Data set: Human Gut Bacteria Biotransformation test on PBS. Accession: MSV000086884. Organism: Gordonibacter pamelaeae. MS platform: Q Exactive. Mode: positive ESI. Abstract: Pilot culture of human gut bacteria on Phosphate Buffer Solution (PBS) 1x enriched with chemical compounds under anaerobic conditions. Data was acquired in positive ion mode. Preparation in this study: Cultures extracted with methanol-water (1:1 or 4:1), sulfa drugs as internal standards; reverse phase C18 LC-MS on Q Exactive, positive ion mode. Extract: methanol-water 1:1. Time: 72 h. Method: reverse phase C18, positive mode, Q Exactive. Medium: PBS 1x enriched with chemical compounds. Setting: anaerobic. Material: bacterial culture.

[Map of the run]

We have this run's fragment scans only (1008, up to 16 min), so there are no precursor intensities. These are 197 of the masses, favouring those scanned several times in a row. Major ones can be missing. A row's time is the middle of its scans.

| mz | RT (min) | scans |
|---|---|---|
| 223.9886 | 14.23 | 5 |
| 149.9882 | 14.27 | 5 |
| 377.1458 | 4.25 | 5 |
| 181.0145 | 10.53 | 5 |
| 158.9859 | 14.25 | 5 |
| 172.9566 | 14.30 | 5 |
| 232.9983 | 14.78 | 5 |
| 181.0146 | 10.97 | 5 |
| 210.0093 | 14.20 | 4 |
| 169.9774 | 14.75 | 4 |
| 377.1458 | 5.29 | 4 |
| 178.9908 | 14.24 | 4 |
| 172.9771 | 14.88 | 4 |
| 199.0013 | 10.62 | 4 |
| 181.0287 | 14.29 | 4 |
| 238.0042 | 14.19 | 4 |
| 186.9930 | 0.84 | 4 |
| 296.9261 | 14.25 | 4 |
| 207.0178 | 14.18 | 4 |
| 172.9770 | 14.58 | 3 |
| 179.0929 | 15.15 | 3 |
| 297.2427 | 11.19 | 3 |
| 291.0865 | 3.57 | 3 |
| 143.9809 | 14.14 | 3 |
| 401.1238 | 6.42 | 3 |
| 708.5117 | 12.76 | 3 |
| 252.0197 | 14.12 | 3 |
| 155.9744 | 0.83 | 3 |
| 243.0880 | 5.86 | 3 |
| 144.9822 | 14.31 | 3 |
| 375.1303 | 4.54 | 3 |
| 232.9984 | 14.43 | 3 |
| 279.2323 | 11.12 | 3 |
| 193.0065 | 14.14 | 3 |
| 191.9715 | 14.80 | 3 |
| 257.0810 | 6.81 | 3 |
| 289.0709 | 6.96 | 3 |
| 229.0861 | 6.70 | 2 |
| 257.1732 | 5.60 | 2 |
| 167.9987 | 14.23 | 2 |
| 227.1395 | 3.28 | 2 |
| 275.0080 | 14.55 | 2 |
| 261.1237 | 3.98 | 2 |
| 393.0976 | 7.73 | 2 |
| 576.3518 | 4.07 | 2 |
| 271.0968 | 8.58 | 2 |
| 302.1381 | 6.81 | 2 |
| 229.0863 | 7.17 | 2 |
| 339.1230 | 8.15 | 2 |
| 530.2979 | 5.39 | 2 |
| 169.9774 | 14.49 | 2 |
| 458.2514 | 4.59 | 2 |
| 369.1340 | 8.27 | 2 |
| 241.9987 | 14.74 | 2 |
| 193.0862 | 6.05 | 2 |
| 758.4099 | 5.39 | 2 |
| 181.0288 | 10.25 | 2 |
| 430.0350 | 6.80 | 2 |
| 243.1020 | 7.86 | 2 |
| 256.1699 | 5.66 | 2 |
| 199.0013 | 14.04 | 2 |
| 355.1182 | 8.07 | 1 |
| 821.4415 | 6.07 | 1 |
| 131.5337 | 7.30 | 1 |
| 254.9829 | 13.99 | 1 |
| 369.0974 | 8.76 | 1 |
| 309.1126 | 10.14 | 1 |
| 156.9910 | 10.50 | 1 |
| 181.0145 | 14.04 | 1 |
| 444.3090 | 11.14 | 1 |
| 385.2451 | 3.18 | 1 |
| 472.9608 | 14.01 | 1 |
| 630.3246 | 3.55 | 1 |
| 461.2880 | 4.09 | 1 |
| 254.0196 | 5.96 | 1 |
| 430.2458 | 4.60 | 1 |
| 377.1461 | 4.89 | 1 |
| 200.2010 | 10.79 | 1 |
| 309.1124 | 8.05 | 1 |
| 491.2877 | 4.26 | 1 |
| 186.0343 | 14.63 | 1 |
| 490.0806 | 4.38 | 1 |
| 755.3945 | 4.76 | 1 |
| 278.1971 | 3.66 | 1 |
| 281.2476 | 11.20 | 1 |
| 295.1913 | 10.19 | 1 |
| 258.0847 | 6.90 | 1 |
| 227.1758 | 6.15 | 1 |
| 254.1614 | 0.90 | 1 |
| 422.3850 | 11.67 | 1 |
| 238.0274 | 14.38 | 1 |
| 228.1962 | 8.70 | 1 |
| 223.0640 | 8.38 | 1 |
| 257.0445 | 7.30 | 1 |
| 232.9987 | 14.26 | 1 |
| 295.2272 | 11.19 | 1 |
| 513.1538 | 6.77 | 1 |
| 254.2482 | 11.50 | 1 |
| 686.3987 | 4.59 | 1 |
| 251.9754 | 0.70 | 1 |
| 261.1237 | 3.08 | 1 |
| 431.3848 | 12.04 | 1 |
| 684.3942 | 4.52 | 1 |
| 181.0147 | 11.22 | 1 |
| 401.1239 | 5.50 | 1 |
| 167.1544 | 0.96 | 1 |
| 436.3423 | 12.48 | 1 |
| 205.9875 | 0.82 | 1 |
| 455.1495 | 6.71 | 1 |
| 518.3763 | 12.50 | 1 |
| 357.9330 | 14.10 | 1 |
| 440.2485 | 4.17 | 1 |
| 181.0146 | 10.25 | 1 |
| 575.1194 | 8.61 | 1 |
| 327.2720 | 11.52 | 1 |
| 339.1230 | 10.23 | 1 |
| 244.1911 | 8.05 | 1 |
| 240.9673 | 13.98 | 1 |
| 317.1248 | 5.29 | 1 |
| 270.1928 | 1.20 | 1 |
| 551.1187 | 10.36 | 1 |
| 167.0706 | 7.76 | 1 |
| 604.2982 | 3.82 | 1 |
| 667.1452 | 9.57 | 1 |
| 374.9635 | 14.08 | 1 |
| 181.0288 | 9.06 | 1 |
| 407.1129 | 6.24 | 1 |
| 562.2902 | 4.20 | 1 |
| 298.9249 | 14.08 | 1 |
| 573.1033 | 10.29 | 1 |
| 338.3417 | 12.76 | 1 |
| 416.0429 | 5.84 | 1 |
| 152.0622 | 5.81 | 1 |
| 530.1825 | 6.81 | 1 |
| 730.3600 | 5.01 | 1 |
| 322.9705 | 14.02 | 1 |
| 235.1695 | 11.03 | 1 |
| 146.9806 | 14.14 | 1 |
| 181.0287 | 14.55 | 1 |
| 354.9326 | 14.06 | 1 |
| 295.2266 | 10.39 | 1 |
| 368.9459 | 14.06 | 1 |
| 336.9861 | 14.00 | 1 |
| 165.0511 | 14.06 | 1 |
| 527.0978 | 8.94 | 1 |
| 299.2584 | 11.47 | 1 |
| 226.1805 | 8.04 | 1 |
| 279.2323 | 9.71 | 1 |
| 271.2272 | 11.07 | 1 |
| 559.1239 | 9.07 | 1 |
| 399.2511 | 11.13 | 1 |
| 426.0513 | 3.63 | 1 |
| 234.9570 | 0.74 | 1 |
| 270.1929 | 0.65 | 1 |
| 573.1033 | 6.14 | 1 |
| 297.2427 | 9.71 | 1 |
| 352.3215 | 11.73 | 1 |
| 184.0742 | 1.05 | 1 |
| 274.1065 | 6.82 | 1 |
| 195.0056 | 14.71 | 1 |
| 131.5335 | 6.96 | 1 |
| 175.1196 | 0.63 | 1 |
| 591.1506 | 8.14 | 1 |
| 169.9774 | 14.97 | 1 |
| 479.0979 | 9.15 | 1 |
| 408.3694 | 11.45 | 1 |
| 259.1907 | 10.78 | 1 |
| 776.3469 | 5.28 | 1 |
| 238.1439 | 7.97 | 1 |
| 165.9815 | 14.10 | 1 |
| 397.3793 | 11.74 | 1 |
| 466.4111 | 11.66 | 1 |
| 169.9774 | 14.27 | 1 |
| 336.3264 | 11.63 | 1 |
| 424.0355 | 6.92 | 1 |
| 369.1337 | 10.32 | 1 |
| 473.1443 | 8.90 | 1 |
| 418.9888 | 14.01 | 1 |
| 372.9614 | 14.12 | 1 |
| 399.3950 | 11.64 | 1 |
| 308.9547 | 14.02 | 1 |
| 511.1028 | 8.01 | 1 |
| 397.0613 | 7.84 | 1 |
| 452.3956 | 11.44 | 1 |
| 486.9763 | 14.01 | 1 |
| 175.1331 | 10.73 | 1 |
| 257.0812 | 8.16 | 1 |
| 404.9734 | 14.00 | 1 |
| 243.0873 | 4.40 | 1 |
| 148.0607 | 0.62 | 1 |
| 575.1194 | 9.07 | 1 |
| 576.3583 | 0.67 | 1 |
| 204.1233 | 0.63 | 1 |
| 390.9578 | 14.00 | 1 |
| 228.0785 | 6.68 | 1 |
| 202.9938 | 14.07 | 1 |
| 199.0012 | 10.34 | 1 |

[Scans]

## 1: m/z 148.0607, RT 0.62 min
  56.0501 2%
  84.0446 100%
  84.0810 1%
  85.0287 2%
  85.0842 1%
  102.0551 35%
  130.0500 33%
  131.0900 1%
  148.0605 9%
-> C5H9NO4, seen as [M+H]+. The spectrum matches glutamic acid, NC(CCC(=O)O)C(=O)O (MSI level 2).
Annotated peaks: 56.0501: C3H6N+ loss of C2H4O4; 84.0446: C4H6NO+ loss of CH2O2 + H2O; 85.0287: C4H5O2+ loss of CH5NO2; 102.0551: C4H8NO2+ loss of CH2O2; 130.0500: C5H8NO3+ loss of H2O; 148.0605: precursor

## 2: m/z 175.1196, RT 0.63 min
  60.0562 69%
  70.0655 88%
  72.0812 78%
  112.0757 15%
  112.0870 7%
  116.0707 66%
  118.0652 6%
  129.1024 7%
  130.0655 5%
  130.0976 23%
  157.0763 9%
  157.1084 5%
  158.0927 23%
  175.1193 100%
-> Putatively Arginine (C6H14N4O2, [M+H]+): N=C(N)NCCCC(N)C(=O)O. Compound class: Organic acids and derivatives / Carboxylic acids and derivatives.
Annotated peaks: 70.0655: C4H8N+; 72.0812: C4H10N+; 112.0870: C5H10N3+ loss of CH5NO2; 116.0707: C5H10NO2+ loss of CH5N3; 130.0976: C5H12N3O+ loss of CH3NO; 157.1084: C6H13N4O+ loss of H2O; 158.0927: C6H12N3O2+ loss of NH3; 175.1193: precursor

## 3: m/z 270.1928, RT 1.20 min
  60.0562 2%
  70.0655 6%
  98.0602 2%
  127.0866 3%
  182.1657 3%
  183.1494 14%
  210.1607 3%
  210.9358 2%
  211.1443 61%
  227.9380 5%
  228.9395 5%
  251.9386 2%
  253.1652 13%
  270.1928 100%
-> [M+H]+ of C12H23N5O2; a weak lead is cyclo(L-Leu-Arg), CC(C)CC1NC(=O)C(CCCNC(=N)N)NC1=O or something close to it. Confidence 0.52.
Annotated peaks: 70.0655: C4H8N+; 127.0866: C6H11N2O+; 182.1657: C10H20N3+ loss of C2H4N2O2; 183.1494: C10H19N2O+ loss of C2H5N3O; 210.1607: C11H20N3O+ loss of CH4N2O; 211.1443: C11H19N2O2+ loss of CH5N3; 253.1652: C12H21N4O2+ loss of NH3; 270.1928: precursor
Structure candidates for C12H23N5O2 [M+H]+, most likely first: cyclo(L-Leu-Arg), CC(C)CC1NC(=O)C(CCCNC(=N)N)NC1=O (0.38); CCC(C)C1NC(=O)C(CCCNC(=N)N)NC1=O (in silico) (0.07); other (0.55)

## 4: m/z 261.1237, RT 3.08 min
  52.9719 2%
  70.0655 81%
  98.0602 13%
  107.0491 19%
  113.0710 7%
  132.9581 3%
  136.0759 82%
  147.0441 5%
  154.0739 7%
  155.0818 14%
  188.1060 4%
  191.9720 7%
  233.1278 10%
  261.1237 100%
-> [M+H]+ of cyclo(tyrosyl-prolyl) (C14H16N2O3); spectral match. c1cc(O)ccc1CC1N=C(O)C2CCCN2C1=O. (Carboxylic acids and derivatives).
Annotated peaks: 70.0655: C4H8N+ pyrrolinium (proline/pyrrolidine immonium); 98.0602: C5H8NO+; 107.0491: C7H7O+ hydroxybenzyl; 113.0710: C5H9N2O+; 136.0759: C8H10NO+ tyrosine immonium; 147.0441: C9H7O2+; 155.0818: C7H11N2O2+; 233.1278: C13H17N2O2+ loss of CO; 261.1237: precursor

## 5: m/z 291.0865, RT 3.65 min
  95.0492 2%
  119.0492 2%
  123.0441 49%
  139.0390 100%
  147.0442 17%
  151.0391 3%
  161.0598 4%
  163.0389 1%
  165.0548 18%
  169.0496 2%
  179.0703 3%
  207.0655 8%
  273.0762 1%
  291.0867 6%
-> [M+H]+, C15H14O6, Oc1cc(O)c2c(c1)OC(c1ccc(O)c(O)c1)C(O)C2, epicatechin [level 2] The spectrum does not separate it from 3`,4,4`,5,7-Pentahydroxyflavan (Oc1cc(O)c2c(c1)OC(c1ccc(O)c(O)c1)CC2O). Class: Phenylpropanoids and polyketides / Flavonoids.
Annotated peaks: 95.0492: C6H7O+; 119.0492: C8H7O+; 123.0441: C7H7O2+; 139.0390: C7H7O3+; 147.0442: C9H7O2+; 151.0391: C8H7O3+; 161.0598: C10H9O2+; 163.0389: C9H7O3+; 165.0548: C9H9O3+; 169.0496: C8H9O4+; 179.0703: C10H11O3+; 207.0655: C11H11O4+ loss of C4H4O2; 273.0762: C15H13O5+ loss of H2O; 291.0867: precursor

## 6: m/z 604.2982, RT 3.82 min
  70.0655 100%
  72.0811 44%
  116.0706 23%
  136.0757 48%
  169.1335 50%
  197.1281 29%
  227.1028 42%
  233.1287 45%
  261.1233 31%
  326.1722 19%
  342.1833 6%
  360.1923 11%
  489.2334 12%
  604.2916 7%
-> Likely beta-casochemotide-1, CC(C)C(NC(=O)C1CCCN1C(=O)C(N)Cc1ccc(O)cc1)C(=O)NC(CCC(=O)O)C(=O)N1CCCC1C(=O)O or a close isomer (C29H41N5O9, [M+H]+). Confidence 0.76. Likely class: Polypeptides.
Annotated peaks: 70.0655: C4H8N+; 72.0811: C4H10N+; 116.0706: C5H10NO2+; 136.0757: C8H10NO+; 169.1335: C9H17N2O+; 197.1281: C10H17N2O2+; 227.1028: C10H15N2O4+; 233.1287: C13H17N2O2+; 261.1233: C14H17N2O3+; 326.1722: C15H24N3O5+; 360.1923: C19H26N3O4+; 489.2334: C24H33N4O7+; 604.2916: precursor

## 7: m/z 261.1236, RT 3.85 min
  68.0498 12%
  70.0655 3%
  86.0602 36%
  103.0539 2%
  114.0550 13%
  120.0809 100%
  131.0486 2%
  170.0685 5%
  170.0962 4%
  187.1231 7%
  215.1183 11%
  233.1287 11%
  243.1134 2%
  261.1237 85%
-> [M+H]+ of C14H16N2O3. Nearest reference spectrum cyclo(-L-Phe-D-6-Hyp), O=C1C(Cc2ccccc2)NC(=O)C2(O)CCCN12; the fit is partial, so an isomer is as likely. The isomer cyclo(Phe-4-Hyp) (O=C1NC(Cc2ccccc2)C(=O)N2CC(O)CC12) fits about as well. (Organic acids and derivatives / Carboxylic acids and derivatives).
Annotated peaks: 68.0498: C4H6N+; 70.0655: C4H8N+; 86.0602: C4H8NO+; 103.0539: C8H7+; 114.0550: C5H8NO2+; 120.0809: C8H10N+; 131.0486: C9H7O+; 170.0962: C12H12N+ loss of C2H5NO3; 187.1231: C12H15N2+ loss of C2H2O3; 215.1183: C13H15N2O+ loss of CH2O2; 261.1237: precursor

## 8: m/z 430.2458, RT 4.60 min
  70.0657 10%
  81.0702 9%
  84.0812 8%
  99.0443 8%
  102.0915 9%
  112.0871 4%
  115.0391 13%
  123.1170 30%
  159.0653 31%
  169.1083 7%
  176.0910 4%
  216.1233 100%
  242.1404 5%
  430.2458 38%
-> Likely COC(=O)CCC(=O)OCCN1C(C)(C)CC(OC(=O)CCC(=O)OC)CC1(C)C (C21H35NO8, [M+H]+). Confidence 0.76. Likely class: Carboxylic acids and derivatives.
Annotated peaks: 70.0657: C4H8N+; 81.0702: C6H9+; 84.0812: C5H10N+ tetrahydropyridinium (piperidine type); 99.0443: C5H7O2+; 102.0915: C5H12NO+; 115.0391: C5H7O3+; 123.1170: C9H15+; 159.0653: C7H11O4+; 176.0910: C7H14NO4+; 216.1233: C10H18NO4+; 430.2458: precursor
Structure candidates for C21H35NO8 [M+H]+, most likely first: COC(=O)CCC(=O)OCCN1C(C)(C)CC(OC(=O)CCC(=O)OC)CC1(C)C (0.76); other (0.24)

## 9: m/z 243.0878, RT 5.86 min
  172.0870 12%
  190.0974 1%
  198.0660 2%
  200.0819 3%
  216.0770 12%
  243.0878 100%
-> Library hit: lumichrome; C12H10N4O2; [M+H]+; c1(O)nc(O)c2nc3cc(C)c(C)cc3nc2n1. (Pteridines and derivatives).
Annotated peaks: 172.0870: C10H10N3+ loss of C2HNO2; 198.0660: C11H8N3O+ loss of CH3NO; 200.0819: C11H10N3O+ loss of HNCO; 216.0770: C11H10N3O2+ loss of HCN; 243.0878: precursor

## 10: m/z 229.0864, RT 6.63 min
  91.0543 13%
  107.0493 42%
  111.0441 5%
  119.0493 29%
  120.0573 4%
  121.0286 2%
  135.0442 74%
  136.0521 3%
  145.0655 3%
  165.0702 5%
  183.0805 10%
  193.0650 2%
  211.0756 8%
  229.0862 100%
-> Likely O=C1C=C(C=Cc2ccc(O)cc2)C=C(O)C1 (C14H12O3, [M+H]+). Confidence 0.75. Likely class: Stilbenes.
Annotated peaks: 91.0543: C7H7+ benzyl/tropylium; 107.0493: C7H7O+; 111.0441: C6H7O2+; 119.0493: C8H7O+; 135.0442: C8H7O2+ loss of C6H6O; 145.0655: C10H9O+ loss of C4H4O2; 165.0702: C13H9+ loss of CH2O2 + H2O; 183.0805: C13H11O+ loss of CH2O2; 211.0756: C14H11O2+ loss of H2O; 229.0862: precursor
Structure candidates for C14H12O3 [M+H]+, most likely first: O=C1C=C(C=Cc2ccc(O)cc2)C=C(O)C1 (0.75); other (0.25)

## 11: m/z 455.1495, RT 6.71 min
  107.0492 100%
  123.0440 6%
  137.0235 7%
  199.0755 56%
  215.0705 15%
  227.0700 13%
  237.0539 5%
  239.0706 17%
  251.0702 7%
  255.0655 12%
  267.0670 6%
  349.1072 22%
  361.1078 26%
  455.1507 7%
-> epsilon-viniferin, C28H22O6, [M+H]+, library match (level 2). SMILES Oc1ccc(C=Cc2cc(O)cc3c2C(c2cc(O)cc(O)c2)C(c2ccc(O)cc2)O3)cc1.
Annotated peaks: 107.0492: C7H7O+; 123.0440: C7H7O2+; 137.0235: C7H5O3+; 199.0755: C13H11O2+; 215.0705: C13H11O3+; 227.0700: C14H11O3+; 239.0706: C15H11O3+; 251.0702: C16H11O3+; 255.0655: C15H11O4+; 349.1072: C21H17O5+; 361.1078: C22H17O5+ loss of C6H6O; 455.1507: precursor

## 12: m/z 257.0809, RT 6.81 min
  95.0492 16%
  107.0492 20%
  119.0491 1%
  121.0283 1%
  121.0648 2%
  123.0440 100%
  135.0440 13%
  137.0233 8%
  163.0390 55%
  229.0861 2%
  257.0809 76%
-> Level 2: Dihydrodaidzein | C15H12O4 | [M+H]+ | O=C1c2ccc(O)cc2OCC1c1ccc(O)cc1. Compound class: Phenylpropanoids and polyketides > Isoflavonoids.
Annotated peaks: 95.0492: C6H7O+; 107.0492: C7H7O+; 121.0283: C7H5O2+; 121.0648: C8H9O+; 123.0440: C7H7O2+; 135.0440: C8H7O2+; 137.0233: C7H5O3+; 163.0390: C9H7O3+ loss of C6H6O; 229.0861: C14H13O3+ loss of CO; 257.0809: precursor

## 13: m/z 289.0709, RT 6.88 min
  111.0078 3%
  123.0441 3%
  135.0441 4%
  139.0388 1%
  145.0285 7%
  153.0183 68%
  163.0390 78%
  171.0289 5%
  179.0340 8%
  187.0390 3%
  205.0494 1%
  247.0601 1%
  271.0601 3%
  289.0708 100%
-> Likely Eriodictyol, O=C1CC(c2ccc(O)c(O)c2)Oc2cc(O)cc(O)c21 or a close isomer (C15H12O6, [M+H]+). Confidence 0.89. Likely class: Linear 1,3-diarylpropanoids.
Annotated peaks: 111.0078: C5H3O3+; 135.0441: C8H7O2+; 145.0285: C9H5O2+; 153.0183: C7H5O4+; 163.0390: C9H7O3+; 171.0289: C7H7O5+; 179.0340: C9H7O4+; 187.0390: C11H7O3+; 271.0601: C15H11O5+ loss of H2O; 289.0708: precursor
Structure candidates for C15H12O6 [M+H]+, most likely first: Eriodictyol, O=C1CC(c2ccc(O)c(O)c2)Oc2cc(O)cc(O)c21 (0.47); 2',3,4,4',6'-pentahydroxychalcone, O=C(C=Cc1ccc(O)c(O)c1)c1c(O)cc(O)cc1O (0.22); other (0.31)

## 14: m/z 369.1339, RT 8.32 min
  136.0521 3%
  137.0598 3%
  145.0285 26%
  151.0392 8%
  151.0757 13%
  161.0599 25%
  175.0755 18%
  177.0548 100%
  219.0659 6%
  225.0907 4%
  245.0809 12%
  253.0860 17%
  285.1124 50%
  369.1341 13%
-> [M+H]+ of curcumin (C21H20O6); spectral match. COc1cc(C=CC(=O)CC(=O)C=Cc2ccc(O)c(OC)c2)ccc1O Could also be COc1ccc(C=CC(=O)CC(=O)C=Cc2cccc(O)c2OC)cc1O.
Annotated peaks: 137.0598: C8H9O2+; 145.0285: C9H5O2+; 151.0392: C8H7O3+; 151.0757: C9H11O2+; 161.0599: C10H9O2+; 175.0755: C11H11O2+; 177.0548: C10H9O3+; 219.0659: C12H11O4+; 225.0907: C15H13O2+; 245.0809: C14H13O4+; 253.0860: C16H13O3+; 285.1124: C17H17O4+ loss of C4H4O2; 369.1341: precursor

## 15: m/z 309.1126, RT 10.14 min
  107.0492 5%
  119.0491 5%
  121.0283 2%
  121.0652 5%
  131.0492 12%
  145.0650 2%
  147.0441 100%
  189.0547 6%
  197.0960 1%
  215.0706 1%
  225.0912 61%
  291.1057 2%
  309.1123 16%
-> Level 2: Bisdemethoxycurcumin | C19H16O4 | [M+H]+ | O=C(C=Cc1ccc(O)cc1)CC(=O)C=Cc1ccc(O)cc1 The spectrum does not separate it from 5-hydroxy-1,7-bis(4-hydroxyphenyl)hepta-1,4,6-trien-3-one (O=C(C=Cc1ccc(O)cc1)C=C(O)C=Cc1ccc(O)cc1). Class: Diarylheptanoids.
Annotated peaks: 107.0492: C7H7O+; 119.0491: C8H7O+; 121.0283: C7H5O2+; 121.0652: C8H9O+; 131.0492: C9H7O+; 145.0650: C10H9O+; 147.0441: C9H7O2+; 189.0547: C11H9O3+; 197.0960: C14H13O+; 215.0706: C13H11O3+ loss of C6H6O; 225.0912: C15H13O2+ loss of C4H4O2; 309.1123: precursor

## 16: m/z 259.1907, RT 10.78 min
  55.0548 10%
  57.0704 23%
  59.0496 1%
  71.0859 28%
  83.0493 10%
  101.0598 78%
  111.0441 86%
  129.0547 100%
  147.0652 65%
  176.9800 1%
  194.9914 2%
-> Likely Mono(2-ethylhexyl) adipate, CCCCC(CC)COC(=O)CCCCC(=O)O or a close isomer (C14H26O4, [M+H]+). Confidence 0.83. Likely class: Fatty Acyls.
Annotated peaks: 55.0548: C4H7+; 57.0704: C4H9+; 71.0859: C5H11+; 83.0493: C5H7O+; 101.0598: C5H9O2+; 111.0441: C6H7O2+; 129.0547: C6H9O3+; 147.0652: C6H11O4+
Structure candidates for C14H26O4 [M+H]+, most likely first: Mono(2-ethylhexyl) adipate, CCCCC(CC)COC(=O)CCCCC(=O)O (0.40); Diisobutyl adipate, CC(C)COC(=O)CCCCC(=O)OCC(C)C (0.04); other (0.56)

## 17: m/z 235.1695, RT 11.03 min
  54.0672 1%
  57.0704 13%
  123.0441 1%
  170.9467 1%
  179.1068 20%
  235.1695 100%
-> Likely 3,5-Ditert-butyl-4-hydroxybenzaldehyde, CC(C)(C)c1cc(C=O)cc(C(C)(C)C)c1O (C15H22O2, [M+H]+). Confidence 0.88.
Annotated peaks: 57.0704: C4H9+; 179.1068: C11H15O2+ loss of C4H8; 235.1695: precursor
Structure candidates for C15H22O2 [M+H]+, most likely first: 3,5-Ditert-butyl-4-hydroxybenzaldehyde, CC(C)(C)c1cc(C=O)cc(C(C)(C)C)c1O (0.88); 3,5-Di-tert-butylsalicylaldehyde, CC(C)(C)c1cc(C=O)c(O)c(C(C)(C)C)c1 (0.06); other (0.06)

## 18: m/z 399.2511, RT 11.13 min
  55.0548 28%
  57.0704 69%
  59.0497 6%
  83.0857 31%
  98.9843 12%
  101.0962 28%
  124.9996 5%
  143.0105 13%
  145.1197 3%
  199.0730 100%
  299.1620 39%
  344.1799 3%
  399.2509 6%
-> C18H39O7P, seen as [M+H]+; assigned to Tri(butoxyethyl)phosphate, CCCCOCCOP(=O)(OCCOCCCC)OCCOCCCC. Confidence 0.97. Likely class: Organic phosphoric acids and derivatives.
Annotated peaks: 55.0548: C4H7+; 57.0704: C4H9+; 59.0497: C3H7O+; 83.0857: C6H11+; 98.9843: H4O4P+; 101.0962: C6H13O+; 124.9996: C2H6O4P+; 143.0105: C2H8O5P+; 199.0730: C6H16O5P+; 299.1620: C12H28O6P+; 399.2509: precursor
Structure candidates for C18H39O7P [M+H]+, most likely first: Tri(butoxyethyl)phosphate, CCCCOCCOP(=O)(OCCOCCCC)OCCOCCCC (0.97); other (0.03)

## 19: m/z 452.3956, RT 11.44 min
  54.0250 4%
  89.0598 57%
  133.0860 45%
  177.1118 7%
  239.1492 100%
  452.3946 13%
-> Likely CCCCCCCCCCCCCCOCCOCCOCCOCCOCCO or a close isomer (C24H50O6, [M+NH4]+). Confidence 0.74. Likely class: Organooxygen compounds.
Annotated peaks: 239.1492: C10H23O6+; 452.3946: precursor

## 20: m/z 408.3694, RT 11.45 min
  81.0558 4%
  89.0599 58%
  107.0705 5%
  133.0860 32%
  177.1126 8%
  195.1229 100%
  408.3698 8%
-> [M+NH4]+ of C22H46O5; a weak lead is 2-[2-[2-(2-tetradecoxyethoxy)ethoxy]ethoxy]ethanol, CCCCCCCCCCCCCCOCCOCCOCCOCCO or something close to it. Confidence 0.63. Likely class: Organooxygen compounds.
Annotated peaks: 107.0705: C4H11O3+; 195.1229: C8H19O5+; 408.3698: precursor

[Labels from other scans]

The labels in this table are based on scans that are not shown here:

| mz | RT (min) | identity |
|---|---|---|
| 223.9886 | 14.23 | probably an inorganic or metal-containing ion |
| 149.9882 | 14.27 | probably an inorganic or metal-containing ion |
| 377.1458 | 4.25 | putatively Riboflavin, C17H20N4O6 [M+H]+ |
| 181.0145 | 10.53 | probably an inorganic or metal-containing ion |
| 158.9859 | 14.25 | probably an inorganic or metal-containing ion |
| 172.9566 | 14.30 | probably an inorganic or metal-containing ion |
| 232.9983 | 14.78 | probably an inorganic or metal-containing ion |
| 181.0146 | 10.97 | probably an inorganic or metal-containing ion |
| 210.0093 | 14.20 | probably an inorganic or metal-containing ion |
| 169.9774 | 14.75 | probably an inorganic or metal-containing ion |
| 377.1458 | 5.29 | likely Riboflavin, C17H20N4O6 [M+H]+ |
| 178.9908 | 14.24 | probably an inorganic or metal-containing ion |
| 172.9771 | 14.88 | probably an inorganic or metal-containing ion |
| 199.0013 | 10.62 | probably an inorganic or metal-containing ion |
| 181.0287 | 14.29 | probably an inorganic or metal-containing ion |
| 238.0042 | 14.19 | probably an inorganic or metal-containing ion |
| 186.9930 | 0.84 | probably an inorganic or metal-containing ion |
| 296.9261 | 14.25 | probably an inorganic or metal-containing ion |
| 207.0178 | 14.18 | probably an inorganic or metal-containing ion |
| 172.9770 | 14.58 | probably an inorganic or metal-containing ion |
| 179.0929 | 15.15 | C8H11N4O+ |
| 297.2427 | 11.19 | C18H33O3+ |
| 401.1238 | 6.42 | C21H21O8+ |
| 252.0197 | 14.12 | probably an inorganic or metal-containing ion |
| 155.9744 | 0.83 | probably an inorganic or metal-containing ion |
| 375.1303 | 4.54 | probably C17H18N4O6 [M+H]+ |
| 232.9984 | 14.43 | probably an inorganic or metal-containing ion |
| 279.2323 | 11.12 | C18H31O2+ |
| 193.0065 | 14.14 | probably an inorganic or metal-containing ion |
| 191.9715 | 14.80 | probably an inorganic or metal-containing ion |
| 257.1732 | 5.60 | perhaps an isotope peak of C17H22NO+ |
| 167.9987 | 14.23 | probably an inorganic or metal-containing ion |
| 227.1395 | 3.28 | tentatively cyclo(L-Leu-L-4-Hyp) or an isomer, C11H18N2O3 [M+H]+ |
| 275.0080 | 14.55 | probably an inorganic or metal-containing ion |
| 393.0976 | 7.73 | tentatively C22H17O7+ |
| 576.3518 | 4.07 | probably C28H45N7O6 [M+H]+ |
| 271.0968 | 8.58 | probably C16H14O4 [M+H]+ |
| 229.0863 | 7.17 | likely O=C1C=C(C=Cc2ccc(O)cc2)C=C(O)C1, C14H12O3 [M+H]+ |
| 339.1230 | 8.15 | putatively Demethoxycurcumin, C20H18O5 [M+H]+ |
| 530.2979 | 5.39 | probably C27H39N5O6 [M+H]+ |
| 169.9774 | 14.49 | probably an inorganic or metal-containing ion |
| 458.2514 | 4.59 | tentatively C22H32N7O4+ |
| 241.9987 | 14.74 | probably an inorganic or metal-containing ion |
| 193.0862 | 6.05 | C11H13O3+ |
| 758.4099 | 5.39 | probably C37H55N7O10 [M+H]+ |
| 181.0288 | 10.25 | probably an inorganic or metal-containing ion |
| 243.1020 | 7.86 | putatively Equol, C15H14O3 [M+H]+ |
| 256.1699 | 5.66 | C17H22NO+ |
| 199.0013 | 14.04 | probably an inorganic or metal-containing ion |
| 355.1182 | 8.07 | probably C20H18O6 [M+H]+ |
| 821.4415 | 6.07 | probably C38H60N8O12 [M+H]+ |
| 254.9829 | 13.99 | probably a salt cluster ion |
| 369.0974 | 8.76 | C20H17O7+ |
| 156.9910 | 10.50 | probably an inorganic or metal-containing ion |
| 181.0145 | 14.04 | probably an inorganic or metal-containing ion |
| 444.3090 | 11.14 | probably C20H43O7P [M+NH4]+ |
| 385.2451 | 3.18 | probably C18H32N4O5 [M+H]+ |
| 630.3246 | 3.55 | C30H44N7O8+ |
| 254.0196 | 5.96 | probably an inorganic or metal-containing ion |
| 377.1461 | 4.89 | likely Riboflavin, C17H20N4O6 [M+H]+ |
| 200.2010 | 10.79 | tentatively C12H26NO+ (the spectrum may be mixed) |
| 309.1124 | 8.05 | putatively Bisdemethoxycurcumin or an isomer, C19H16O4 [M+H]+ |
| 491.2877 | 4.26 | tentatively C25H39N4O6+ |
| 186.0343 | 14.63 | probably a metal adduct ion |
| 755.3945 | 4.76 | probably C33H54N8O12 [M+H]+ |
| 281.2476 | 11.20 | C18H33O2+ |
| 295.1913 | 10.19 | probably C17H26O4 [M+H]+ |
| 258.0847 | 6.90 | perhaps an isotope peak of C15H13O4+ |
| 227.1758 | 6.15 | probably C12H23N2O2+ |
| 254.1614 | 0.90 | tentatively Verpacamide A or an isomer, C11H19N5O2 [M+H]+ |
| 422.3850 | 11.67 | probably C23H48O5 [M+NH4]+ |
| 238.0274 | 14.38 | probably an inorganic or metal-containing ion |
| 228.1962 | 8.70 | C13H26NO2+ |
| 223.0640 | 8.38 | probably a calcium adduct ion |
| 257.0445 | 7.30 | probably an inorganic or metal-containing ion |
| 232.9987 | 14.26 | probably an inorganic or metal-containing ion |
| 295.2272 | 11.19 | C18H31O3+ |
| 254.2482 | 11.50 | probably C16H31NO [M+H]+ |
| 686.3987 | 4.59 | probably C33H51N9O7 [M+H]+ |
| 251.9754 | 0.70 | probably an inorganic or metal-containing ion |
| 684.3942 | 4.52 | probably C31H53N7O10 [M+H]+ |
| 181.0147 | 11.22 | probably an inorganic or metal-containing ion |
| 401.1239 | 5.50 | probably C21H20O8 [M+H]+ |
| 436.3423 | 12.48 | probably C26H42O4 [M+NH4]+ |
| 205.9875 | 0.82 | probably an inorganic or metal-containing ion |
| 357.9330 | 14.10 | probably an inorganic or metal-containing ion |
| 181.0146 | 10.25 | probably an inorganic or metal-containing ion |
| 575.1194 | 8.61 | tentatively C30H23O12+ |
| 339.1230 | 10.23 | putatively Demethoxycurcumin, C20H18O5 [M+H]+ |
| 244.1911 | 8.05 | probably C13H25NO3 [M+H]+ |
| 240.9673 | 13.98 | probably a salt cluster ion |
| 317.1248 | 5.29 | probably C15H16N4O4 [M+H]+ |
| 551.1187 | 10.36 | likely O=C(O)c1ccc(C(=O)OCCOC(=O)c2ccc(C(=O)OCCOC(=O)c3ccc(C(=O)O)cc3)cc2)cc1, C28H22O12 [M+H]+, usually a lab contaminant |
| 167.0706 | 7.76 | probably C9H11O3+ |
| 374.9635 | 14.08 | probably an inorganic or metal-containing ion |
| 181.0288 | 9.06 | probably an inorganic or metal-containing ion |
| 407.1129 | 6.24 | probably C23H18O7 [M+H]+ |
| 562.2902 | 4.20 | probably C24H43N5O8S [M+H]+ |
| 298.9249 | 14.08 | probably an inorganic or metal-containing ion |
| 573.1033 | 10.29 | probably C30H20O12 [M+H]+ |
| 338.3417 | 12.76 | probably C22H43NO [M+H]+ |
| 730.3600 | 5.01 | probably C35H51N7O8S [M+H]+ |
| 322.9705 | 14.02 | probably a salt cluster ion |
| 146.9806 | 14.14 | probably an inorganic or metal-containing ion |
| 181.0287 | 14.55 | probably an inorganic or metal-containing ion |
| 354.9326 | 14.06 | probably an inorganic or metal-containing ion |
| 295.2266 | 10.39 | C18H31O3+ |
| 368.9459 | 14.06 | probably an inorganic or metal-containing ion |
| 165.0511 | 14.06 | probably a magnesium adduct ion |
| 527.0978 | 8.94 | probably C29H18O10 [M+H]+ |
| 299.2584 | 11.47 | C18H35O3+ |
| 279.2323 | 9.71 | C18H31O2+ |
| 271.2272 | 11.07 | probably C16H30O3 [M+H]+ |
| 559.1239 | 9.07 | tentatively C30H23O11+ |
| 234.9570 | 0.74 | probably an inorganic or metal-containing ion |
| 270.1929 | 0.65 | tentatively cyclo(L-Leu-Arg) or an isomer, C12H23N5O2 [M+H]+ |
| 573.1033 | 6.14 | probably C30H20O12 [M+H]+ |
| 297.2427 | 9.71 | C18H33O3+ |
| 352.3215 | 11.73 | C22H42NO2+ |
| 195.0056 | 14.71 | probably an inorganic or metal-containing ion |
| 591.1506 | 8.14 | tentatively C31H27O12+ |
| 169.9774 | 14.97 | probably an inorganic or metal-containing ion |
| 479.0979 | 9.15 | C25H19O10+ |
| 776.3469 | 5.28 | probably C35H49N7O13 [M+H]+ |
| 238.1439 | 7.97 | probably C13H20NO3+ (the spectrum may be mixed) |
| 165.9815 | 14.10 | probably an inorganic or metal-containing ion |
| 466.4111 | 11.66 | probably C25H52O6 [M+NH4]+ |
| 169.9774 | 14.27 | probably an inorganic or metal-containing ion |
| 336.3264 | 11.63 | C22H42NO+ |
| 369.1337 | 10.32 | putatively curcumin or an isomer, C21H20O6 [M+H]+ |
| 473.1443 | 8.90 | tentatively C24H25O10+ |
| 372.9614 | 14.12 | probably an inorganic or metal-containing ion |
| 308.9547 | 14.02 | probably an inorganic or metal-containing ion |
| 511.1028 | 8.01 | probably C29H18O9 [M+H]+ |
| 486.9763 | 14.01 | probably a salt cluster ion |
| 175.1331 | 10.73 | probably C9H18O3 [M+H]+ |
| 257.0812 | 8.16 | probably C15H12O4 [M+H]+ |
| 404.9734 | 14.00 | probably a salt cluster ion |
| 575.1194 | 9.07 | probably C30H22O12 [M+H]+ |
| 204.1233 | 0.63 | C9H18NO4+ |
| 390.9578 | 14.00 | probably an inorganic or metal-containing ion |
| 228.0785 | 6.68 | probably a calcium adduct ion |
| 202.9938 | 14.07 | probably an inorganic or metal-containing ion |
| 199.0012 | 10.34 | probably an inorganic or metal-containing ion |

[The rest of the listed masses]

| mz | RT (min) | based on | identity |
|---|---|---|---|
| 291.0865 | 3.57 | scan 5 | putatively epicatechin or an isomer, C15H14O6 [M+H]+ |
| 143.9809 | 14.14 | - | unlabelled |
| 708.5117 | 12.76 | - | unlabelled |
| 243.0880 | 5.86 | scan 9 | putatively lumichrome, C12H10N4O2 [M+H]+ |
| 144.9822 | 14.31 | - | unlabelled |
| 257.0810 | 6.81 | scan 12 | putatively Dihydrodaidzein, C15H12O4 [M+H]+ |
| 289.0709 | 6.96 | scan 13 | likely Eriodictyol or an isomer, C15H12O6 [M+H]+ |
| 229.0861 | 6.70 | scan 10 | likely O=C1C=C(C=Cc2ccc(O)cc2)C=C(O)C1, C14H12O3 [M+H]+ |
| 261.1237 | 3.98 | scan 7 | tentatively cyclo(-L-Phe-D-6-Hyp) or an isomer, C14H16N2O3 [M+H]+ |
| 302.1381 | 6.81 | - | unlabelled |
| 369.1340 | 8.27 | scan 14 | putatively curcumin or an isomer, C21H20O6 [M+H]+ |
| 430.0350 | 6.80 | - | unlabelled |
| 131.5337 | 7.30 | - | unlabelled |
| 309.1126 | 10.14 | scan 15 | putatively Bisdemethoxycurcumin or an isomer, C19H16O4 [M+H]+ |
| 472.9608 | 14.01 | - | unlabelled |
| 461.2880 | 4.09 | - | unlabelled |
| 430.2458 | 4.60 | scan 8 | likely COC(=O)CCC(=O)OCCN1C(C)(C)CC(OC(=O)CCC(=O)OC)CC1(C)C, C21H35NO8 [M+H]+, usually a lab contaminant |
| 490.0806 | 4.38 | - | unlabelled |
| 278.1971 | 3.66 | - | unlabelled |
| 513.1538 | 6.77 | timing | probably [2M+H]+ of the molecule that gives 257.0810 (putatively Dihydrodaidzein) |
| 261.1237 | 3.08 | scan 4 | putatively cyclo(tyrosyl-prolyl), C14H16N2O3 [M+H]+ |
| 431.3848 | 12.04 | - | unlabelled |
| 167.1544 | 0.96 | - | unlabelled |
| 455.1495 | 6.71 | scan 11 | putatively epsilon-viniferin, C28H22O6 [M+H]+ |
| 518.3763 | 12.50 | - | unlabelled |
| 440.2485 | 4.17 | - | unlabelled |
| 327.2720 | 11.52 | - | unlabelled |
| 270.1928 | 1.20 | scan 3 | tentatively cyclo(L-Leu-Arg) or an isomer, C12H23N5O2 [M+H]+ |
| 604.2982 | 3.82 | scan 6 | likely beta-casochemotide-1 or an isomer, C29H41N5O9 [M+H]+ |
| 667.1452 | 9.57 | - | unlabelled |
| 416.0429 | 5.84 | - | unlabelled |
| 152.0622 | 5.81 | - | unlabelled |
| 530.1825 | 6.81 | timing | probably [2M+NH4]+ of the molecule that gives 257.0810 (putatively Dihydrodaidzein) |
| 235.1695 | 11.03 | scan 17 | likely 3,5-Ditert-butyl-4-hydroxybenzaldehyde, C15H22O2 [M+H]+, usually a lab contaminant |
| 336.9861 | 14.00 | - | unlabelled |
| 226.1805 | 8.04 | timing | probably [M+H-H2O]+ of the molecule that gives 244.1911 (C13H25NO3) |
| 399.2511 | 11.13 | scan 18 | Tri(butoxyethyl)phosphate, C18H39O7P [M+H]+, usually a lab contaminant |
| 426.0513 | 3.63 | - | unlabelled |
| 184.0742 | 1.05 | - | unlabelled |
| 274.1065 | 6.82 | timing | probably [M+NH4]+ of the molecule that gives 257.0810 (putatively Dihydrodaidzein) |
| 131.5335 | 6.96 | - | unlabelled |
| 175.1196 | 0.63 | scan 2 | putatively Arginine, C6H14N4O2 [M+H]+ |
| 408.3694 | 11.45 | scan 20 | tentatively 2-[2-[2-(2-tetradecoxyethoxy)ethoxy]ethoxy]ethanol or an isomer, C22H46O5 [M+NH4]+, usually a lab contaminant |
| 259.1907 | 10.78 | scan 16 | likely Mono(2-ethylhexyl) adipate or an isomer, C14H26O4 [M+H]+, usually a lab contaminant |
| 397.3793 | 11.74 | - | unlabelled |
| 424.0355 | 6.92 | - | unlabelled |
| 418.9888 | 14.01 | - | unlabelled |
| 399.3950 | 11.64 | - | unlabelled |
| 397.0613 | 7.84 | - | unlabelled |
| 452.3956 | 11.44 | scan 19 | likely CCCCCCCCCCCCCCOCCOCCOCCOCCOCCO or an isomer, C24H50O6 [M+NH4]+, usually a lab contaminant |
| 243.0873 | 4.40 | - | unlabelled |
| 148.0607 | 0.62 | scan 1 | putatively glutamic acid, C5H9NO4 [M+H]+ |
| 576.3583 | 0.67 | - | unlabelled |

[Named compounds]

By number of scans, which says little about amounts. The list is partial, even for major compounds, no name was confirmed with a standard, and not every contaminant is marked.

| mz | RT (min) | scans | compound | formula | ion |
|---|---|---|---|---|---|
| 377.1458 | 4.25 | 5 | putatively Riboflavin | C17H20N4O6 | [M+H]+ |
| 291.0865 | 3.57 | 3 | putatively epicatechin or an isomer | C15H14O6 | [M+H]+ |
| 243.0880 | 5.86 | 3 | putatively lumichrome | C12H10N4O2 | [M+H]+ |
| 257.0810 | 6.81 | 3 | putatively Dihydrodaidzein | C15H12O4 | [M+H]+ |
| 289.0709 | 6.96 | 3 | likely Eriodictyol or an isomer | C15H12O6 | [M+H]+ |
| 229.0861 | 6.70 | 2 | likely O=C1C=C(C=Cc2ccc(O)cc2)C=C(O)C1 | C14H12O3 | [M+H]+ |
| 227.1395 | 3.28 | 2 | tentatively cyclo(L-Leu-L-4-Hyp) or an isomer | C11H18N2O3 | [M+H]+ |
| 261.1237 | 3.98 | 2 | tentatively cyclo(-L-Phe-D-6-Hyp) or an isomer | C14H16N2O3 | [M+H]+ |
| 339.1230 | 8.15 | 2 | putatively Demethoxycurcumin | C20H18O5 | [M+H]+ |
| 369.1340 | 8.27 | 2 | putatively curcumin or an isomer | C21H20O6 | [M+H]+ |
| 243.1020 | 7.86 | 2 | putatively Equol | C15H14O3 | [M+H]+ |
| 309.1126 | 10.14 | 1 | putatively Bisdemethoxycurcumin or an isomer | C19H16O4 | [M+H]+ |
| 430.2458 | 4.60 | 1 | likely COC(=O)CCC(=O)OCCN1C(C)(C)CC(OC(=O)CCC(=O)OC)CC1(C)C, usually a lab contaminant | C21H35NO8 | [M+H]+ |
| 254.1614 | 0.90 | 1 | tentatively Verpacamide A or an isomer | C11H19N5O2 | [M+H]+ |
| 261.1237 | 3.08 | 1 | putatively cyclo(tyrosyl-prolyl) | C14H16N2O3 | [M+H]+ |
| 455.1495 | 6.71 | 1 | putatively epsilon-viniferin | C28H22O6 | [M+H]+ |
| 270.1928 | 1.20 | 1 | tentatively cyclo(L-Leu-Arg) or an isomer | C12H23N5O2 | [M+H]+ |
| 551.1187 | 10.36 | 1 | likely O=C(O)c1ccc(C(=O)OCCOC(=O)c2ccc(C(=O)OCCOC(=O)c3ccc(C(=O)O)cc3)cc2)cc1, usually a lab contaminant | C28H22O12 | [M+H]+ |
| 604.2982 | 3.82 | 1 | likely beta-casochemotide-1 or an isomer | C29H41N5O9 | [M+H]+ |
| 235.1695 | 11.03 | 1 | likely 3,5-Ditert-butyl-4-hydroxybenzaldehyde, usually a lab contaminant | C15H22O2 | [M+H]+ |
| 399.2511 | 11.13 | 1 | Tri(butoxyethyl)phosphate, usually a lab contaminant | C18H39O7P | [M+H]+ |
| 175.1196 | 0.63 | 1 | putatively Arginine | C6H14N4O2 | [M+H]+ |
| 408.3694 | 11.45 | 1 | tentatively 2-[2-[2-(2-tetradecoxyethoxy)ethoxy]ethoxy]ethanol or an isomer, usually a lab contaminant | C22H46O5 | [M+NH4]+ |
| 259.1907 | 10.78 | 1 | likely Mono(2-ethylhexyl) adipate or an isomer, usually a lab contaminant | C14H26O4 | [M+H]+ |
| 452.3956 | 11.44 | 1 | likely CCCCCCCCCCCCCCOCCOCCOCCOCCOCCO or an isomer, usually a lab contaminant | C24H50O6 | [M+NH4]+ |
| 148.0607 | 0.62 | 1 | putatively glutamic acid | C5H9NO4 | [M+H]+ |